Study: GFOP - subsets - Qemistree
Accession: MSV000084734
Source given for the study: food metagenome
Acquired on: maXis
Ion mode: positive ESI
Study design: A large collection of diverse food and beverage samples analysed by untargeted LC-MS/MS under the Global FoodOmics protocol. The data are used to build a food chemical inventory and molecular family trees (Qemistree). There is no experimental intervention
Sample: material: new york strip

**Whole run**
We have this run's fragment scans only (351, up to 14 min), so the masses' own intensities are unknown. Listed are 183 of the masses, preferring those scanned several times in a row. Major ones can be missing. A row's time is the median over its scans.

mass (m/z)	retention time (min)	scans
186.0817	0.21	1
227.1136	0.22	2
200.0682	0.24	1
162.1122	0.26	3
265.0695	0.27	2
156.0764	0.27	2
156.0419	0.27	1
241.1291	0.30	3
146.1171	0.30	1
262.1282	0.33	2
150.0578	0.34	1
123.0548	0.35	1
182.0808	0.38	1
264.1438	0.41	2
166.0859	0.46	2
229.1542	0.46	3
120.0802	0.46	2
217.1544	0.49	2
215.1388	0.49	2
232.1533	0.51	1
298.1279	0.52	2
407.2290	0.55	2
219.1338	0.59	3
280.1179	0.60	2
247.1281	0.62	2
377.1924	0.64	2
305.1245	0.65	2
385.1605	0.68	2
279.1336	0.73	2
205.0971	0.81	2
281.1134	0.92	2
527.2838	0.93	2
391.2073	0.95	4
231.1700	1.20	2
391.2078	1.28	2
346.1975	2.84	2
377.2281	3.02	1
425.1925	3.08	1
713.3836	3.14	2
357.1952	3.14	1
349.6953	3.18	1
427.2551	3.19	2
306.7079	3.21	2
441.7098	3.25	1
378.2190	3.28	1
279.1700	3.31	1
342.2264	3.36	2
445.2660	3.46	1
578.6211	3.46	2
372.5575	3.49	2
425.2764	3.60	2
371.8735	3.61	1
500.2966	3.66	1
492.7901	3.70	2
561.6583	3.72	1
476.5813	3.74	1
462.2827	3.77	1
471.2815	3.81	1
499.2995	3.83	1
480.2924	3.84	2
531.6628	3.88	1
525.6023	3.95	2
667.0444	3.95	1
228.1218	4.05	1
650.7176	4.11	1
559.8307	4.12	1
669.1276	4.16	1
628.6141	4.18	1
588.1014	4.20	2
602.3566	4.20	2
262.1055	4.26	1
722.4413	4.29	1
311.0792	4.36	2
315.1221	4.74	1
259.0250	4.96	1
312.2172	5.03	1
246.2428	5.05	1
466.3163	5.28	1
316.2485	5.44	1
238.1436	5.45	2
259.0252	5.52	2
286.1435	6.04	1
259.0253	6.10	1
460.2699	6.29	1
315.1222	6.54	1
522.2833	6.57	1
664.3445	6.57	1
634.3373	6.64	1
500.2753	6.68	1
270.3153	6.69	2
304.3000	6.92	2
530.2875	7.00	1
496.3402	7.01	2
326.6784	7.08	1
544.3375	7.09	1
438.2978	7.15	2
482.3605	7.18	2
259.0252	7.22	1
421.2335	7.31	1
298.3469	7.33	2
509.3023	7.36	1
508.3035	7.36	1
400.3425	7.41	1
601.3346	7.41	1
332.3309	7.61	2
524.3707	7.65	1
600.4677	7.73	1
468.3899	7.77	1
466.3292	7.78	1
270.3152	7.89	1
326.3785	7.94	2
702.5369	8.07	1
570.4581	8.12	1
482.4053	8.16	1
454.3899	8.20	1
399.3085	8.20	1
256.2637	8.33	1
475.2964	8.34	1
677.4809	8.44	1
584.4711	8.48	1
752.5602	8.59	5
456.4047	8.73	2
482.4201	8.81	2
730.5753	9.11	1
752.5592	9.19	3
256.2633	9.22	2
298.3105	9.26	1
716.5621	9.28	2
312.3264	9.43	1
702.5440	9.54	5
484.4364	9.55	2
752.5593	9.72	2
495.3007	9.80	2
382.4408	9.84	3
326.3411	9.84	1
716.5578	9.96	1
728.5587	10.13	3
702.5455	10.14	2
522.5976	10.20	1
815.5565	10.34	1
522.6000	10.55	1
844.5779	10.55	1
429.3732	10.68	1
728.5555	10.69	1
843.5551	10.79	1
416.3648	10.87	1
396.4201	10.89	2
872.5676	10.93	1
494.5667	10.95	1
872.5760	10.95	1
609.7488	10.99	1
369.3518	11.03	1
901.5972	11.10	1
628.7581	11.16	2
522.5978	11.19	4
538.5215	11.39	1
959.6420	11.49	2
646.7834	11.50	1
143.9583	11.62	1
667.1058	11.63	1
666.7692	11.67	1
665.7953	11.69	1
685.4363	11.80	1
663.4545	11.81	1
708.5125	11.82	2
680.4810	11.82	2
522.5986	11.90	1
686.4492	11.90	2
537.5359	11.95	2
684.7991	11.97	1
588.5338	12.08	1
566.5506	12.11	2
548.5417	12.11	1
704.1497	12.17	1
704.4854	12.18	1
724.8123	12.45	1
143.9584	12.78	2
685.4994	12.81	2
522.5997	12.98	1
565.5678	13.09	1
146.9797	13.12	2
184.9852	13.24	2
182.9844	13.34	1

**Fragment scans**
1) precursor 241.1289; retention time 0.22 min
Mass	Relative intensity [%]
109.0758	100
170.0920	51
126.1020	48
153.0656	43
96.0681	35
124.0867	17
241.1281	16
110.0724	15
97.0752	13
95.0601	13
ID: C10H16N4O3, seen as [M+H]+. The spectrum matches Anserine, Cn1cncc1CC(NC(=O)CCN)C(=O)O (MSI level 2).
Fragment ions: 241.1281: C10H17N4O3+ (precursor); 170.0920: C7H12N3O2+ (*NC(Cc1cncn1C)C(=O)O); 153.0656: C7H9N2O2+ (*C(Cc1cncn1C)C(=O)O); 126.1020: C6H12N3+ loss of C4H5NO3; 124.0867: C6H10N3+ loss of C4H7NO3; 109.0758: C6H9N2+ loss of C4H8N2O3; 97.0752: C5H9N2+ (*Cc1cncn1C); 95.0601: C5H7N2+ (*Cc1cncn1C)

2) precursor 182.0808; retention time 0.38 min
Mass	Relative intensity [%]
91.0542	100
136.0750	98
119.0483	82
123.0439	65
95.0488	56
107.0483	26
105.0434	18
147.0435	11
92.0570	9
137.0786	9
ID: [M+H]+, C9H11NO3, NC(Cc1ccc(O)cc1)C(=O)O, Tyrosine [level 2]. Class: Carboxylic acids and derivatives.
Fragment ions: 147.0435: C9H7O2+ loss of H2O + NH3; 136.0750: C8H10NO+ tyrosine immonium; 123.0439: C7H7O2+ loss of C2H5NO; 119.0483: C8H7O+ loss of CH5NO2; 107.0483: C7H7O+ hydroxybenzyl; 95.0488: C6H7O+ (*c1ccc(O)cc1); 91.0542: C7H7+ benzyl/tropylium

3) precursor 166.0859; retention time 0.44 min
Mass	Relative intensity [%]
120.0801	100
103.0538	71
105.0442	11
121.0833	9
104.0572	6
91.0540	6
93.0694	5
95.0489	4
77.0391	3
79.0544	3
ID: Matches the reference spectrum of Phenylalanine. Formula C9H11NO2, ion [M+H]+, structure NC(Cc1ccccc1)C(=O)O. No standard was run, so an isomer is possible.
Fragment ions: 120.0801: C8H10N+ phenylalanine immonium; 103.0538: C8H7+ loss of CH5NO2; 95.0489: C6H7O+ loss of C3H5NO; 93.0694: C7H9+ (*Cc1ccccc1); 91.0540: C7H7+ benzyl/tropylium; 79.0544: C6H7+ (*c1ccccc1)

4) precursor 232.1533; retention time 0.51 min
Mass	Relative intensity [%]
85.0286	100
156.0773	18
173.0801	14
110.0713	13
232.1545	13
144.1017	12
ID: Fragments are those of a acylcarnitine. Mass fits CAR 4:0, C11H21NO4, as [M+H]+.
Fragment ions: 232.1545: C11H22NO4+ (precursor); 173.0801: C8H13O4+ loss of C3H9N; 144.1017: C7H14NO2+ loss of C4H8O2; 85.0286: C4H5O2+ loss of C7H17NO2

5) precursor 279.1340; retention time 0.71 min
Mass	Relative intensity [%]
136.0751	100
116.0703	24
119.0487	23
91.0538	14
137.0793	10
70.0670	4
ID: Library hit: tyrosyl-proline; C14H18N2O4; [M+H]+; NC(Cc1ccc(O)cc1)C(=O)N1CCCC1C(=O)O. Compound class: Carboxylic acids and derivatives.
Fragment ions: 136.0751: C8H10NO+ tyrosine immonium; 119.0487: C8H7O+ loss of C6H12N2O3; 116.0703: C5H10NO2+ (*N1CCCC1C(=O)O); 91.0538: C7H7+ benzyl/tropylium

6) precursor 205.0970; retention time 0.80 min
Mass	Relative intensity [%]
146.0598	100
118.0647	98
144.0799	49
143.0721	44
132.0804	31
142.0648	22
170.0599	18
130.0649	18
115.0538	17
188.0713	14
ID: [M+H]+ of Tryptophan (C11H12N2O2); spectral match. NC(Cc1c[nH]c2ccccc12)C(=O)O. (Indoles and derivatives).
Fragment ions: 188.0713: C11H10NO2+ loss of NH3; 170.0599: C11H8NO+ loss of H2O + NH3; 146.0598: C9H8NO+ loss of C2H5NO; 144.0799: C10H10N+ loss of CH3NO2; 143.0721: C10H9N+•; 142.0648: C10H8N+ loss of CH5NO2; 132.0804: C9H10N+ (*Cc1c[nH]c2ccccc12); 130.0649: C9H8N+ indolylmethyl (quinolinium); 118.0647: C8H8N+ (*c1c[nH]c2ccccc12); 115.0538: C9H7+ loss of C2H6N2O2

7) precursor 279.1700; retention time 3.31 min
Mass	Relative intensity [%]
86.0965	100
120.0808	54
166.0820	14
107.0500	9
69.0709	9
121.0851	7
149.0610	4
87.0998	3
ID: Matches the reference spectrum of H-Leu-Phe-OH. Formula C15H22N2O3, ion [M+H]+, structure CC(C)CC(N)C(=O)NC(Cc1ccccc1)C(=O)O. Stereochemistry is not determined. (Organic acids and derivatives / Carboxylic acids and derivatives).
Fragment ions: 120.0808: C8H10N+ loss of C7H13NO3; 86.0965: C5H12N+ loss of C10H11NO3

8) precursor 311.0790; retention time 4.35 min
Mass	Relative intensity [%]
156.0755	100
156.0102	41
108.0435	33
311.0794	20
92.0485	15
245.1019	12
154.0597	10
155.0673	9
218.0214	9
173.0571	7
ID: Likely Sulfadimethoxine, COc1cc(NS(=O)(=O)c2ccc(N)cc2)nc(OC)n1 (C12H14N4O4S, [M+H]+). (p = 0.79).
Possible structures for C12H14N4O4S [M+H]+ (probability): Sulfadimethoxine, COc1cc(NS(=O)(=O)c2ccc(N)cc2)nc(OC)n1 0.79; sulphamoprine, COc1cc(OC)nc(NS(=O)(=O)c2ccc(N)cc2)n1 0.09; Sulfadoxine, COc1ncnc(NS(=O)(=O)c2ccc(N)cc2)c1OC 0.05; none of these 0.07
Fragment ions: 311.0794: C12H15N4O4S+ (precursor); 245.1019: C12H13N4O2+ loss of H2O2S; 218.0214: C6H8N3O4S+ (*S(=O)(=O)Nc1cc(OC)nc(OC)n1); 156.0755: C6H10N3O2+ (*Nc1cc(OC)nc(OC)n1); 156.0102: C6H6NO2S+ (*S(=O)(=O)c1ccc(N)cc1); 154.0597: C6H8N3O2+ (*Nc1cc(OC)nc(OC)n1); 108.0435: C6H6NO+; 92.0485: C6H6N+ (*c1ccc(N)cc1)

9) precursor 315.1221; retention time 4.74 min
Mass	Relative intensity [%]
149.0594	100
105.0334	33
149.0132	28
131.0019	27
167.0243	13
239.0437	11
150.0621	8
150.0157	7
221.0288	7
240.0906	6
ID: Diethylene glycol dibenzoate, O=C(OCCOCCOC(=O)c1ccccc1)c1ccccc1 or a close isomer (C18H18O5, [M+H]+). (p = 0.94).
Possible structures for C18H18O5 [M+H]+ (probability): Diethylene glycol dibenzoate, O=C(OCCOCCOC(=O)c1ccccc1)c1ccccc1 0.41; none of these 0.59
Fragment ions: 149.0594: C9H9O2+ loss of C9H10O3; 105.0334: C7H5O+

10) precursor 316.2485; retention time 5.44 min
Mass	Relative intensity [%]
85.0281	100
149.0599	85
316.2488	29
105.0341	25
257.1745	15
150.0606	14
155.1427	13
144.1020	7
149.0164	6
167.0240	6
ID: Level 3: CAR 10:0 | C17H33NO4 | [M+H]+. Branching and the place of the chain on the backbone are not determined.
Fragment ions: 316.2488: C17H34NO4+ (precursor); 257.1745: C14H25O4+ loss of C3H9N; 155.1427: C10H19O+ loss of C7H15NO3; 149.0599: C9H9O2+; 144.1020: C7H14NO2+ loss of C10H20O2; 105.0341: C7H5O+; 85.0281: C4H5O2+

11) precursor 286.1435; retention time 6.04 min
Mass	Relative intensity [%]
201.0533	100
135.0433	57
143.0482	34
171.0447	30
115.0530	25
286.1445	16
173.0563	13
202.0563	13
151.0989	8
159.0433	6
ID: C17H19NO3, seen as [M+H]+. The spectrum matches Piperine, c1cc(C=CC=CC(=O)N2CCCCC2)cc2c1OCO2 (MSI level 2). Stereochemistry is not determined. Belongs to Alkaloids and derivatives.
Fragment ions: 286.1445: C17H20NO3+ (precursor); 201.0533: C12H9O3+ (*C(=O)C=CC=Cc1ccc2c(c1)OCO2); 171.0447: C11H7O2+ loss of C6H13NO; 159.0433: C10H7O2+ loss of C7H13NO; 143.0482: C10H7O+ loss of C7H13NO2; 135.0433: C8H7O2+ loss of C9H13NO; 115.0530: C9H7+ loss of C8H13NO3

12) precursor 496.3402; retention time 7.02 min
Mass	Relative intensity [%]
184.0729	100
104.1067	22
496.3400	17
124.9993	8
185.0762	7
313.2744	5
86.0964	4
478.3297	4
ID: lysophosphatidylcholine; LPC 16:0; C24H50NO7P; [M+H]+. Branching and the place of the chain on the backbone are not determined.
Fragment ions: 496.3400: C24H51NO7P+ (precursor); 478.3297: C24H49NO6P+ loss of H2O; 313.2744: C19H37O3+ loss of C5H14NO4P; 184.0729: C5H15NO4P+; 124.9993: C2H6O4P+; 104.1067: C5H14NO+; 86.0964: C5H12N+

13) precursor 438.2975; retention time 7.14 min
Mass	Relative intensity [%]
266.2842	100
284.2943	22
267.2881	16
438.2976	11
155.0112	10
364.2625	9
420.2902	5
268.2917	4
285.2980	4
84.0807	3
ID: LPE O-16:1, C21H44NO6P, [M+H]+ (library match). Double-bond position and branching are not determined.
Fragment ions: 438.2976: C21H45NO6P+ (precursor); 284.2943: C18H38NO+ loss of C3H7O5P; 266.2842: C18H36N+ loss of C3H9O6P; 84.0807: C5H10N+

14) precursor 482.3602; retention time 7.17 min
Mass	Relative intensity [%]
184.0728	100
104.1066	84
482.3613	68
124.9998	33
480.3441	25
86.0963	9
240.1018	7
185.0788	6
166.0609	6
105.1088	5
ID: Level 3: C24H52NO6P | [M+H]+ | LPC O-16:0 or isomer. Branching and the place of the chain on the backbone are not determined.
Fragment ions: 482.3613: C24H53NO6P+ (precursor); 184.0728: C5H15NO4P+; 124.9998: C2H6O4P+; 104.1066: C5H14NO+; 86.0963: C5H12N+

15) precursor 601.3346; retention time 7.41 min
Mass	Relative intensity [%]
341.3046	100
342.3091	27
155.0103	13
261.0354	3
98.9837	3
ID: Probably LPI 18:0, C27H53O12P, as [M+H]+. (p = 0.78).
Fragment ions: 341.3046: C21H41O3+; 155.0103: C3H8O5P+

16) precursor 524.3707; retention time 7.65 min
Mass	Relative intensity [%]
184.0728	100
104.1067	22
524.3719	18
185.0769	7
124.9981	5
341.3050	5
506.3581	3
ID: LPC 18:0, C26H54NO7P, [M+H]+; lysophosphatidylcholine by its class-specific fragments. Branching and the place of the chain on the backbone are not determined.
Fragment ions: 524.3719: C26H55NO7P+ (precursor); 341.3050: C21H41O3+ loss of C5H14NO4P; 184.0728: C5H15NO4P+; 104.1067: C5H14NO+

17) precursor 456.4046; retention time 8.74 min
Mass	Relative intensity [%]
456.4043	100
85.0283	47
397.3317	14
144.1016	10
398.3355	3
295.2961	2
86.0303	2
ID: CAR 20:0, C27H53NO4, [M+H]+; acylcarnitine by its class-specific fragments.
Fragment ions: 456.4043: C27H54NO4+ (precursor); 397.3317: C24H45O4+ loss of C3H9N; 144.1016: C7H14NO2+; 85.0283: C4H5O2+

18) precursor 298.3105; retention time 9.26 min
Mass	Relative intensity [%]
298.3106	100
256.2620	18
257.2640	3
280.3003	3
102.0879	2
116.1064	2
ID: [M+H]+ of C19H39NO; a weak lead is N-ethylheptadecanamide, CCCCCCCCCCCCCCCCC(=O)NCC or something close to it. (p = 0.51). Likely class: Fatty Acyls.
Fragment ions: 298.3106: C19H40NO+ (precursor); 280.3003: C19H38N+ loss of H2O; 256.2620: C16H34NO+ loss of C3H6; 116.1064: C6H14NO+ loss of C13H26

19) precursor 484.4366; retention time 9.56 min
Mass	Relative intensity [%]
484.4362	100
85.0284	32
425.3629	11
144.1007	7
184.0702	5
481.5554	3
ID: acylcarnitine; CAR 22:0; C29H57NO4; [M+H]+. Branching and the place of the chain on the backbone are not determined.
Fragment ions: 484.4362: C29H58NO4+ (precursor); 425.3629: C26H49O4+ loss of C3H9N; 144.1007: C7H14NO2+; 85.0284: C4H5O2+

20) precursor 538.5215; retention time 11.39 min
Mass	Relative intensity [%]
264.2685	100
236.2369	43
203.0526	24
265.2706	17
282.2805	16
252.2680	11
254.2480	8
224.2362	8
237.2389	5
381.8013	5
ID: Fragments are those of a ceramide. Mass fits Cer 34:1;O2, C34H67NO3, as [M+H]+. Sum composition; the individual chains are not resolved.
Fragment ions: 264.2685: C18H34N+; 254.2480: C16H32NO+; 252.2680: C17H34N+; 236.2369: C16H30N+; 224.2362: C15H30N+

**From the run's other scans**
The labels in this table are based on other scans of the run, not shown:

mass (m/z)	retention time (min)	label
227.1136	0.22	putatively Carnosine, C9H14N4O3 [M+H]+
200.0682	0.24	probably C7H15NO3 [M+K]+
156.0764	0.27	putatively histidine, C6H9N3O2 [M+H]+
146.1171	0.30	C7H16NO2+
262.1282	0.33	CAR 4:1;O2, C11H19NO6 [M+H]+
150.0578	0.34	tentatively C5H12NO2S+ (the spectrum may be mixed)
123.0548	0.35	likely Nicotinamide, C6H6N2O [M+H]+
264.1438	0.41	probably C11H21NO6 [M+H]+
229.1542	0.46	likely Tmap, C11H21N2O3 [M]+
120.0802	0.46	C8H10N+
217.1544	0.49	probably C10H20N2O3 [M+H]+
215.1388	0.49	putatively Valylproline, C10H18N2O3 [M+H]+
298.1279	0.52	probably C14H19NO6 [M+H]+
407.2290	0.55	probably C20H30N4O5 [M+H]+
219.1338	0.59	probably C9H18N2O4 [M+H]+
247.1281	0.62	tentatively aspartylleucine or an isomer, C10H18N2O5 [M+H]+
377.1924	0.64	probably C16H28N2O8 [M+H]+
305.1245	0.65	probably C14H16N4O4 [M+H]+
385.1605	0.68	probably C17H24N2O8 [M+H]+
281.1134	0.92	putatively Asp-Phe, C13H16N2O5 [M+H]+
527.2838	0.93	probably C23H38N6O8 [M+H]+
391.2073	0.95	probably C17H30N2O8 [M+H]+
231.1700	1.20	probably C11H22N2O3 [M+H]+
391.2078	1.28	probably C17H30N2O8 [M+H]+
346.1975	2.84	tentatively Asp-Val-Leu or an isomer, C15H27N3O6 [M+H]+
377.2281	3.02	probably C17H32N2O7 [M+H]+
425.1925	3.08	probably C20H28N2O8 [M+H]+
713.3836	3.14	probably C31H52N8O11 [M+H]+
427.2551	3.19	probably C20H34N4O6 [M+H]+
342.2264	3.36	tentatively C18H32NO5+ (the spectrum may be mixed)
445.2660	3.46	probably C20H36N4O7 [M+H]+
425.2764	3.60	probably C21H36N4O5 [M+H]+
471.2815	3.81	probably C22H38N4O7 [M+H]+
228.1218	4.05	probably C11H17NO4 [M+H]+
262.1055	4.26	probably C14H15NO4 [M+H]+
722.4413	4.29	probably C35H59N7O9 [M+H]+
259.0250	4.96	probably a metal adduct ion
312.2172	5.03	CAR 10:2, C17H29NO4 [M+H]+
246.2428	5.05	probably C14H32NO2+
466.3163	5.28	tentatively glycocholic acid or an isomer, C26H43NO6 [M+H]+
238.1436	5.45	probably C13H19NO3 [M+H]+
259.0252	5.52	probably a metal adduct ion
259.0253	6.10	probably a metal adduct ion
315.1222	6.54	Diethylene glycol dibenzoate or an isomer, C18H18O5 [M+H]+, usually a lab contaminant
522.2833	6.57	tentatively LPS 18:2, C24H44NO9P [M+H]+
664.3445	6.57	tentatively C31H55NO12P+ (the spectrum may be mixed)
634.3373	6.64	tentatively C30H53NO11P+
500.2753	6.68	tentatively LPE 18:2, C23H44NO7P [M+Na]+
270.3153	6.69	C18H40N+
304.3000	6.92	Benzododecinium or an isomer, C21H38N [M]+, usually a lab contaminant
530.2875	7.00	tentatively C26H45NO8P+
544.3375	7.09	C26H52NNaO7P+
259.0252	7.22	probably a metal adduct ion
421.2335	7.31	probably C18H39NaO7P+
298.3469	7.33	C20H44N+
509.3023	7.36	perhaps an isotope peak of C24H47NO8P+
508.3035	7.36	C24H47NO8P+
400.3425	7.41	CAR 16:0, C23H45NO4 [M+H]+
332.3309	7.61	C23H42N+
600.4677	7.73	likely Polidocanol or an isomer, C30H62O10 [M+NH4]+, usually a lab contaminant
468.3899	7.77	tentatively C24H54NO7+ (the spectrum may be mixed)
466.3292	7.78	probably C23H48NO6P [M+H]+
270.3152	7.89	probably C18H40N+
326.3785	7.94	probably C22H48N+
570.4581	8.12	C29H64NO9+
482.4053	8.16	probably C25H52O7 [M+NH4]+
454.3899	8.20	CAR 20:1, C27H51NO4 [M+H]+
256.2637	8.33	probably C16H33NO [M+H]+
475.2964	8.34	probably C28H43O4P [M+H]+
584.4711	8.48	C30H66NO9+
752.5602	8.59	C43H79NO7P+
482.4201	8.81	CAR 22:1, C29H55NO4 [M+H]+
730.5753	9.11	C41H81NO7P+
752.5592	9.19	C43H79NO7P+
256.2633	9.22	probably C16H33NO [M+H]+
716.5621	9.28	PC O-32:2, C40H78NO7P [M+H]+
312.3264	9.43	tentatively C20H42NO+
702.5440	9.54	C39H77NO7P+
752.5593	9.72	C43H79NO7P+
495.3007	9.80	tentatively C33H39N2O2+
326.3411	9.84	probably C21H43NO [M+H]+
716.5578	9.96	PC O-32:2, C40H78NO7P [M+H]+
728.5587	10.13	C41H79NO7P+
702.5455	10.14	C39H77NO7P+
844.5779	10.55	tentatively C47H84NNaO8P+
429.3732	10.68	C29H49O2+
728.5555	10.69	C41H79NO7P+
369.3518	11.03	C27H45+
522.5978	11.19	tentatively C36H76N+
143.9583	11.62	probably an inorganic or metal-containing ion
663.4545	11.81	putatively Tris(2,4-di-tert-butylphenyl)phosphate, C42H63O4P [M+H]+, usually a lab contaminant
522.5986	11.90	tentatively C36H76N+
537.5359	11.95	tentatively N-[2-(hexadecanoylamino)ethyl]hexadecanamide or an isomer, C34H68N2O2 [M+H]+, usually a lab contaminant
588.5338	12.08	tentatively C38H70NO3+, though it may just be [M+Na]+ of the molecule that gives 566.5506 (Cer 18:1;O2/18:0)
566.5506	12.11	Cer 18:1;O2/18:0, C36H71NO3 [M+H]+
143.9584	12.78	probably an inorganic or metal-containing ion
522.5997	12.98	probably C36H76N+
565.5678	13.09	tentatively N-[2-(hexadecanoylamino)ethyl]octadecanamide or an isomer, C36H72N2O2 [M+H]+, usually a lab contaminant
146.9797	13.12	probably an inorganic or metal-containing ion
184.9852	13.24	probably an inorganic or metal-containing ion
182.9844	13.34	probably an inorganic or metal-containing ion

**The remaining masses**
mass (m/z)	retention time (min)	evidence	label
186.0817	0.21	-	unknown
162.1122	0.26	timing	probably [M+H]+ of the molecule that gives 200.0682 (C7H15NO3)
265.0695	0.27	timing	probably [M+K]+ of the molecule that gives 227.1136 (putatively Carnosine)
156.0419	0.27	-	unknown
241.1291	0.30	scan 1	putatively Anserine, C10H16N4O3 [M+H]+
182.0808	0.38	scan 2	putatively Tyrosine, C9H11NO3 [M+H]+
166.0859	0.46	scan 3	putatively Phenylalanine, C9H11NO2 [M+H]+
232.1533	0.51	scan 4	CAR 4:0, C11H21NO4 [M+H]+
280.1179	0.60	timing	probably [M+H-H2O]+ of the molecule that gives 298.1279 (C14H19NO6)
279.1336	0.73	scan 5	putatively tyrosyl-proline, C14H18N2O4 [M+H]+
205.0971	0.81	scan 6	putatively Tryptophan, C11H12N2O2 [M+H]+
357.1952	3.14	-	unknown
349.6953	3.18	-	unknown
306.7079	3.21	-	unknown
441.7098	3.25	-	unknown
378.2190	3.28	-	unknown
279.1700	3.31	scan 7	putatively H-Leu-Phe-OH or an isomer, C15H22N2O3 [M+H]+
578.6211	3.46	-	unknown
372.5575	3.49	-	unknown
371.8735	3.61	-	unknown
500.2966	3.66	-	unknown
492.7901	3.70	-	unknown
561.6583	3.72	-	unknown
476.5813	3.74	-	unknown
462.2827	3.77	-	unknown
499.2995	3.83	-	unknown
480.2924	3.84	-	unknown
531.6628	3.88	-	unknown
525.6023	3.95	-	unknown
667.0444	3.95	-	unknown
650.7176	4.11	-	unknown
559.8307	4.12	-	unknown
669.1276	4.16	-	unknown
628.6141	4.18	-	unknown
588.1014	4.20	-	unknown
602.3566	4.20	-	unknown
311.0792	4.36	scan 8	likely Sulfadimethoxine, C12H14N4O4S [M+H]+, often an added standard
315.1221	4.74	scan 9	Diethylene glycol dibenzoate or an isomer, C18H18O5 [M+H]+, usually a lab contaminant
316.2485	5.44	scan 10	CAR 10:0, C17H33NO4 [M+H]+
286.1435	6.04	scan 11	putatively Piperine, C17H19NO3 [M+H]+
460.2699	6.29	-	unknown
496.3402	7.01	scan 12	LPC 16:0, C24H50NO7P [M+H]+
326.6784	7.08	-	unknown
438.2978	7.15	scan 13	putatively LPE O-16:1, C21H44NO6P [M+H]+
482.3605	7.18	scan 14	tentatively LPC O-16:0 or an isomer, C24H52NO6P [M+H]+
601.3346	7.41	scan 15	likely LPI 18:0, C27H53O12P [M+H]+
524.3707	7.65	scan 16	LPC 18:0, C26H54NO7P [M+H]+
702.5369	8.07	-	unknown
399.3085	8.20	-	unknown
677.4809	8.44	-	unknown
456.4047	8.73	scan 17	CAR 20:0, C27H53NO4 [M+H]+
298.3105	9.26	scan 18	tentatively N-ethylheptadecanamide or an isomer, C19H39NO [M+H]+, usually a lab contaminant
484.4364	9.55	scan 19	CAR 22:0, C29H57NO4 [M+H]+
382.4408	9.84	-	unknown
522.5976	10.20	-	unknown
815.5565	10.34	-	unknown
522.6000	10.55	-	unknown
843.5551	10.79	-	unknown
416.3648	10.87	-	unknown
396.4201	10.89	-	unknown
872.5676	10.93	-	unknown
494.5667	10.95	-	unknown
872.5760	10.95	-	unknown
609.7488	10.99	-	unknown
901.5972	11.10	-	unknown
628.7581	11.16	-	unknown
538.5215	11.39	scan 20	Cer 34:1;O2, C34H67NO3 [M+H]+
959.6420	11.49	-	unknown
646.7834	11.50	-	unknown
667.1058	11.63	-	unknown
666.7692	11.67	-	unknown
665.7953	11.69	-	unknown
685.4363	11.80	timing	probably [M+Na]+ of the molecule that gives 663.4545 (putatively Tris(2,4-di-tert-butylphenyl)phosphate), usually a lab contaminant
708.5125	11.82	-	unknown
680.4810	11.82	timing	probably [M+NH4]+ of the molecule that gives 663.4545 (putatively Tris(2,4-di-tert-butylphenyl)phosphate), usually a lab contaminant
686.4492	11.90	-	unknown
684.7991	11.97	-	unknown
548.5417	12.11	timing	probably [M+H-H2O]+ of the molecule that gives 566.5506 (Cer 18:1;O2/18:0)
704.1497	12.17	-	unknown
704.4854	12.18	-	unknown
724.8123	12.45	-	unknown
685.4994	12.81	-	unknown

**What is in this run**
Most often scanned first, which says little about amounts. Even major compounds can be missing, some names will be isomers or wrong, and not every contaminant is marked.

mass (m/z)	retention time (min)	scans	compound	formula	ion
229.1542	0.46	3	likely Tmap	C11H21N2O3	[M]+
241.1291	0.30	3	putatively Anserine	C10H16N4O3	[M+H]+
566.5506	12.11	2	Cer 18:1;O2/18:0	C36H71NO3	[M+H]+
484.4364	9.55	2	CAR 22:0	C29H57NO4	[M+H]+
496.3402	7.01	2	LPC 16:0	C24H50NO7P	[M+H]+
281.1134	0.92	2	putatively Asp-Phe	C13H16N2O5	[M+H]+
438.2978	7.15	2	putatively LPE O-16:1	C21H44NO6P	[M+H]+
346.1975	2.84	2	tentatively Asp-Val-Leu or an isomer	C15H27N3O6	[M+H]+
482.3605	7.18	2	tentatively LPC O-16:0 or an isomer	C24H52NO6P	[M+H]+
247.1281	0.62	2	tentatively aspartylleucine or an isomer	C10H18N2O5	[M+H]+
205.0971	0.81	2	putatively Tryptophan	C11H12N2O2	[M+H]+
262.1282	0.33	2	CAR 4:1;O2	C11H19NO6	[M+H]+
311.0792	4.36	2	likely Sulfadimethoxine, often an added standard	C12H14N4O4S	[M+H]+
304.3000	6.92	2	Benzododecinium or an isomer, usually a lab contaminant	C21H38N	[M]+
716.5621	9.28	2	PC O-32:2	C40H78NO7P	[M+H]+
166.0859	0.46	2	putatively Phenylalanine	C9H11NO2	[M+H]+
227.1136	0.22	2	putatively Carnosine	C9H14N4O3	[M+H]+
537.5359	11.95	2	tentatively N-[2-(hexadecanoylamino)ethyl]hexadecanamide or an isomer, usually a lab contaminant	C34H68N2O2	[M+H]+
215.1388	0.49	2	putatively Valylproline	C10H18N2O3	[M+H]+
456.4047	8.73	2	CAR 20:0	C27H53NO4	[M+H]+
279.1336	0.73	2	putatively tyrosyl-proline	C14H18N2O4	[M+H]+
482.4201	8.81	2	CAR 22:1	C29H55NO4	[M+H]+
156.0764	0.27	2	putatively histidine	C6H9N3O2	[M+H]+
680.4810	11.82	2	putatively Tris(2,4-di-tert-butylphenyl)phosphate, usually a lab contaminant	C42H63O4P	probably [M+NH4]+
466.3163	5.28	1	tentatively glycocholic acid or an isomer	C26H43NO6	[M+H]+
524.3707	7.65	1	LPC 18:0	C26H54NO7P	[M+H]+
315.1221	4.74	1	Diethylene glycol dibenzoate or an isomer, usually a lab contaminant	C18H18O5	[M+H]+
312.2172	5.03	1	CAR 10:2	C17H29NO4	[M+H]+
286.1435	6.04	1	putatively Piperine	C17H19NO3	[M+H]+
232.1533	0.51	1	CAR 4:0	C11H21NO4	[M+H]+
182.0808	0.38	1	putatively Tyrosine	C9H11NO3	[M+H]+
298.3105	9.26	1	tentatively N-ethylheptadecanamide or an isomer, usually a lab contaminant	C19H39NO	[M+H]+
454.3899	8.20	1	CAR 20:1	C27H51NO4	[M+H]+
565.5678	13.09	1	tentatively N-[2-(hexadecanoylamino)ethyl]octadecanamide or an isomer, usually a lab contaminant	C36H72N2O2	[M+H]+
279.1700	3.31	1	putatively H-Leu-Phe-OH or an isomer	C15H22N2O3	[M+H]+
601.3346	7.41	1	likely LPI 18:0	C27H53O12P	[M+H]+
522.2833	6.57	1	tentatively LPS 18:2	C24H44NO9P	[M+H]+
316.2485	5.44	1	CAR 10:0	C17H33NO4	[M+H]+
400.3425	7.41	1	CAR 16:0	C23H45NO4	[M+H]+
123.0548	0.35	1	likely Nicotinamide	C6H6N2O	[M+H]+
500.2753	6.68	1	tentatively LPE 18:2	C23H44NO7P	[M+Na]+
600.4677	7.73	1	likely Polidocanol or an isomer, usually a lab contaminant	C30H62O10	[M+NH4]+
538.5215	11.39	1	Cer 34:1;O2	C34H67NO3	[M+H]+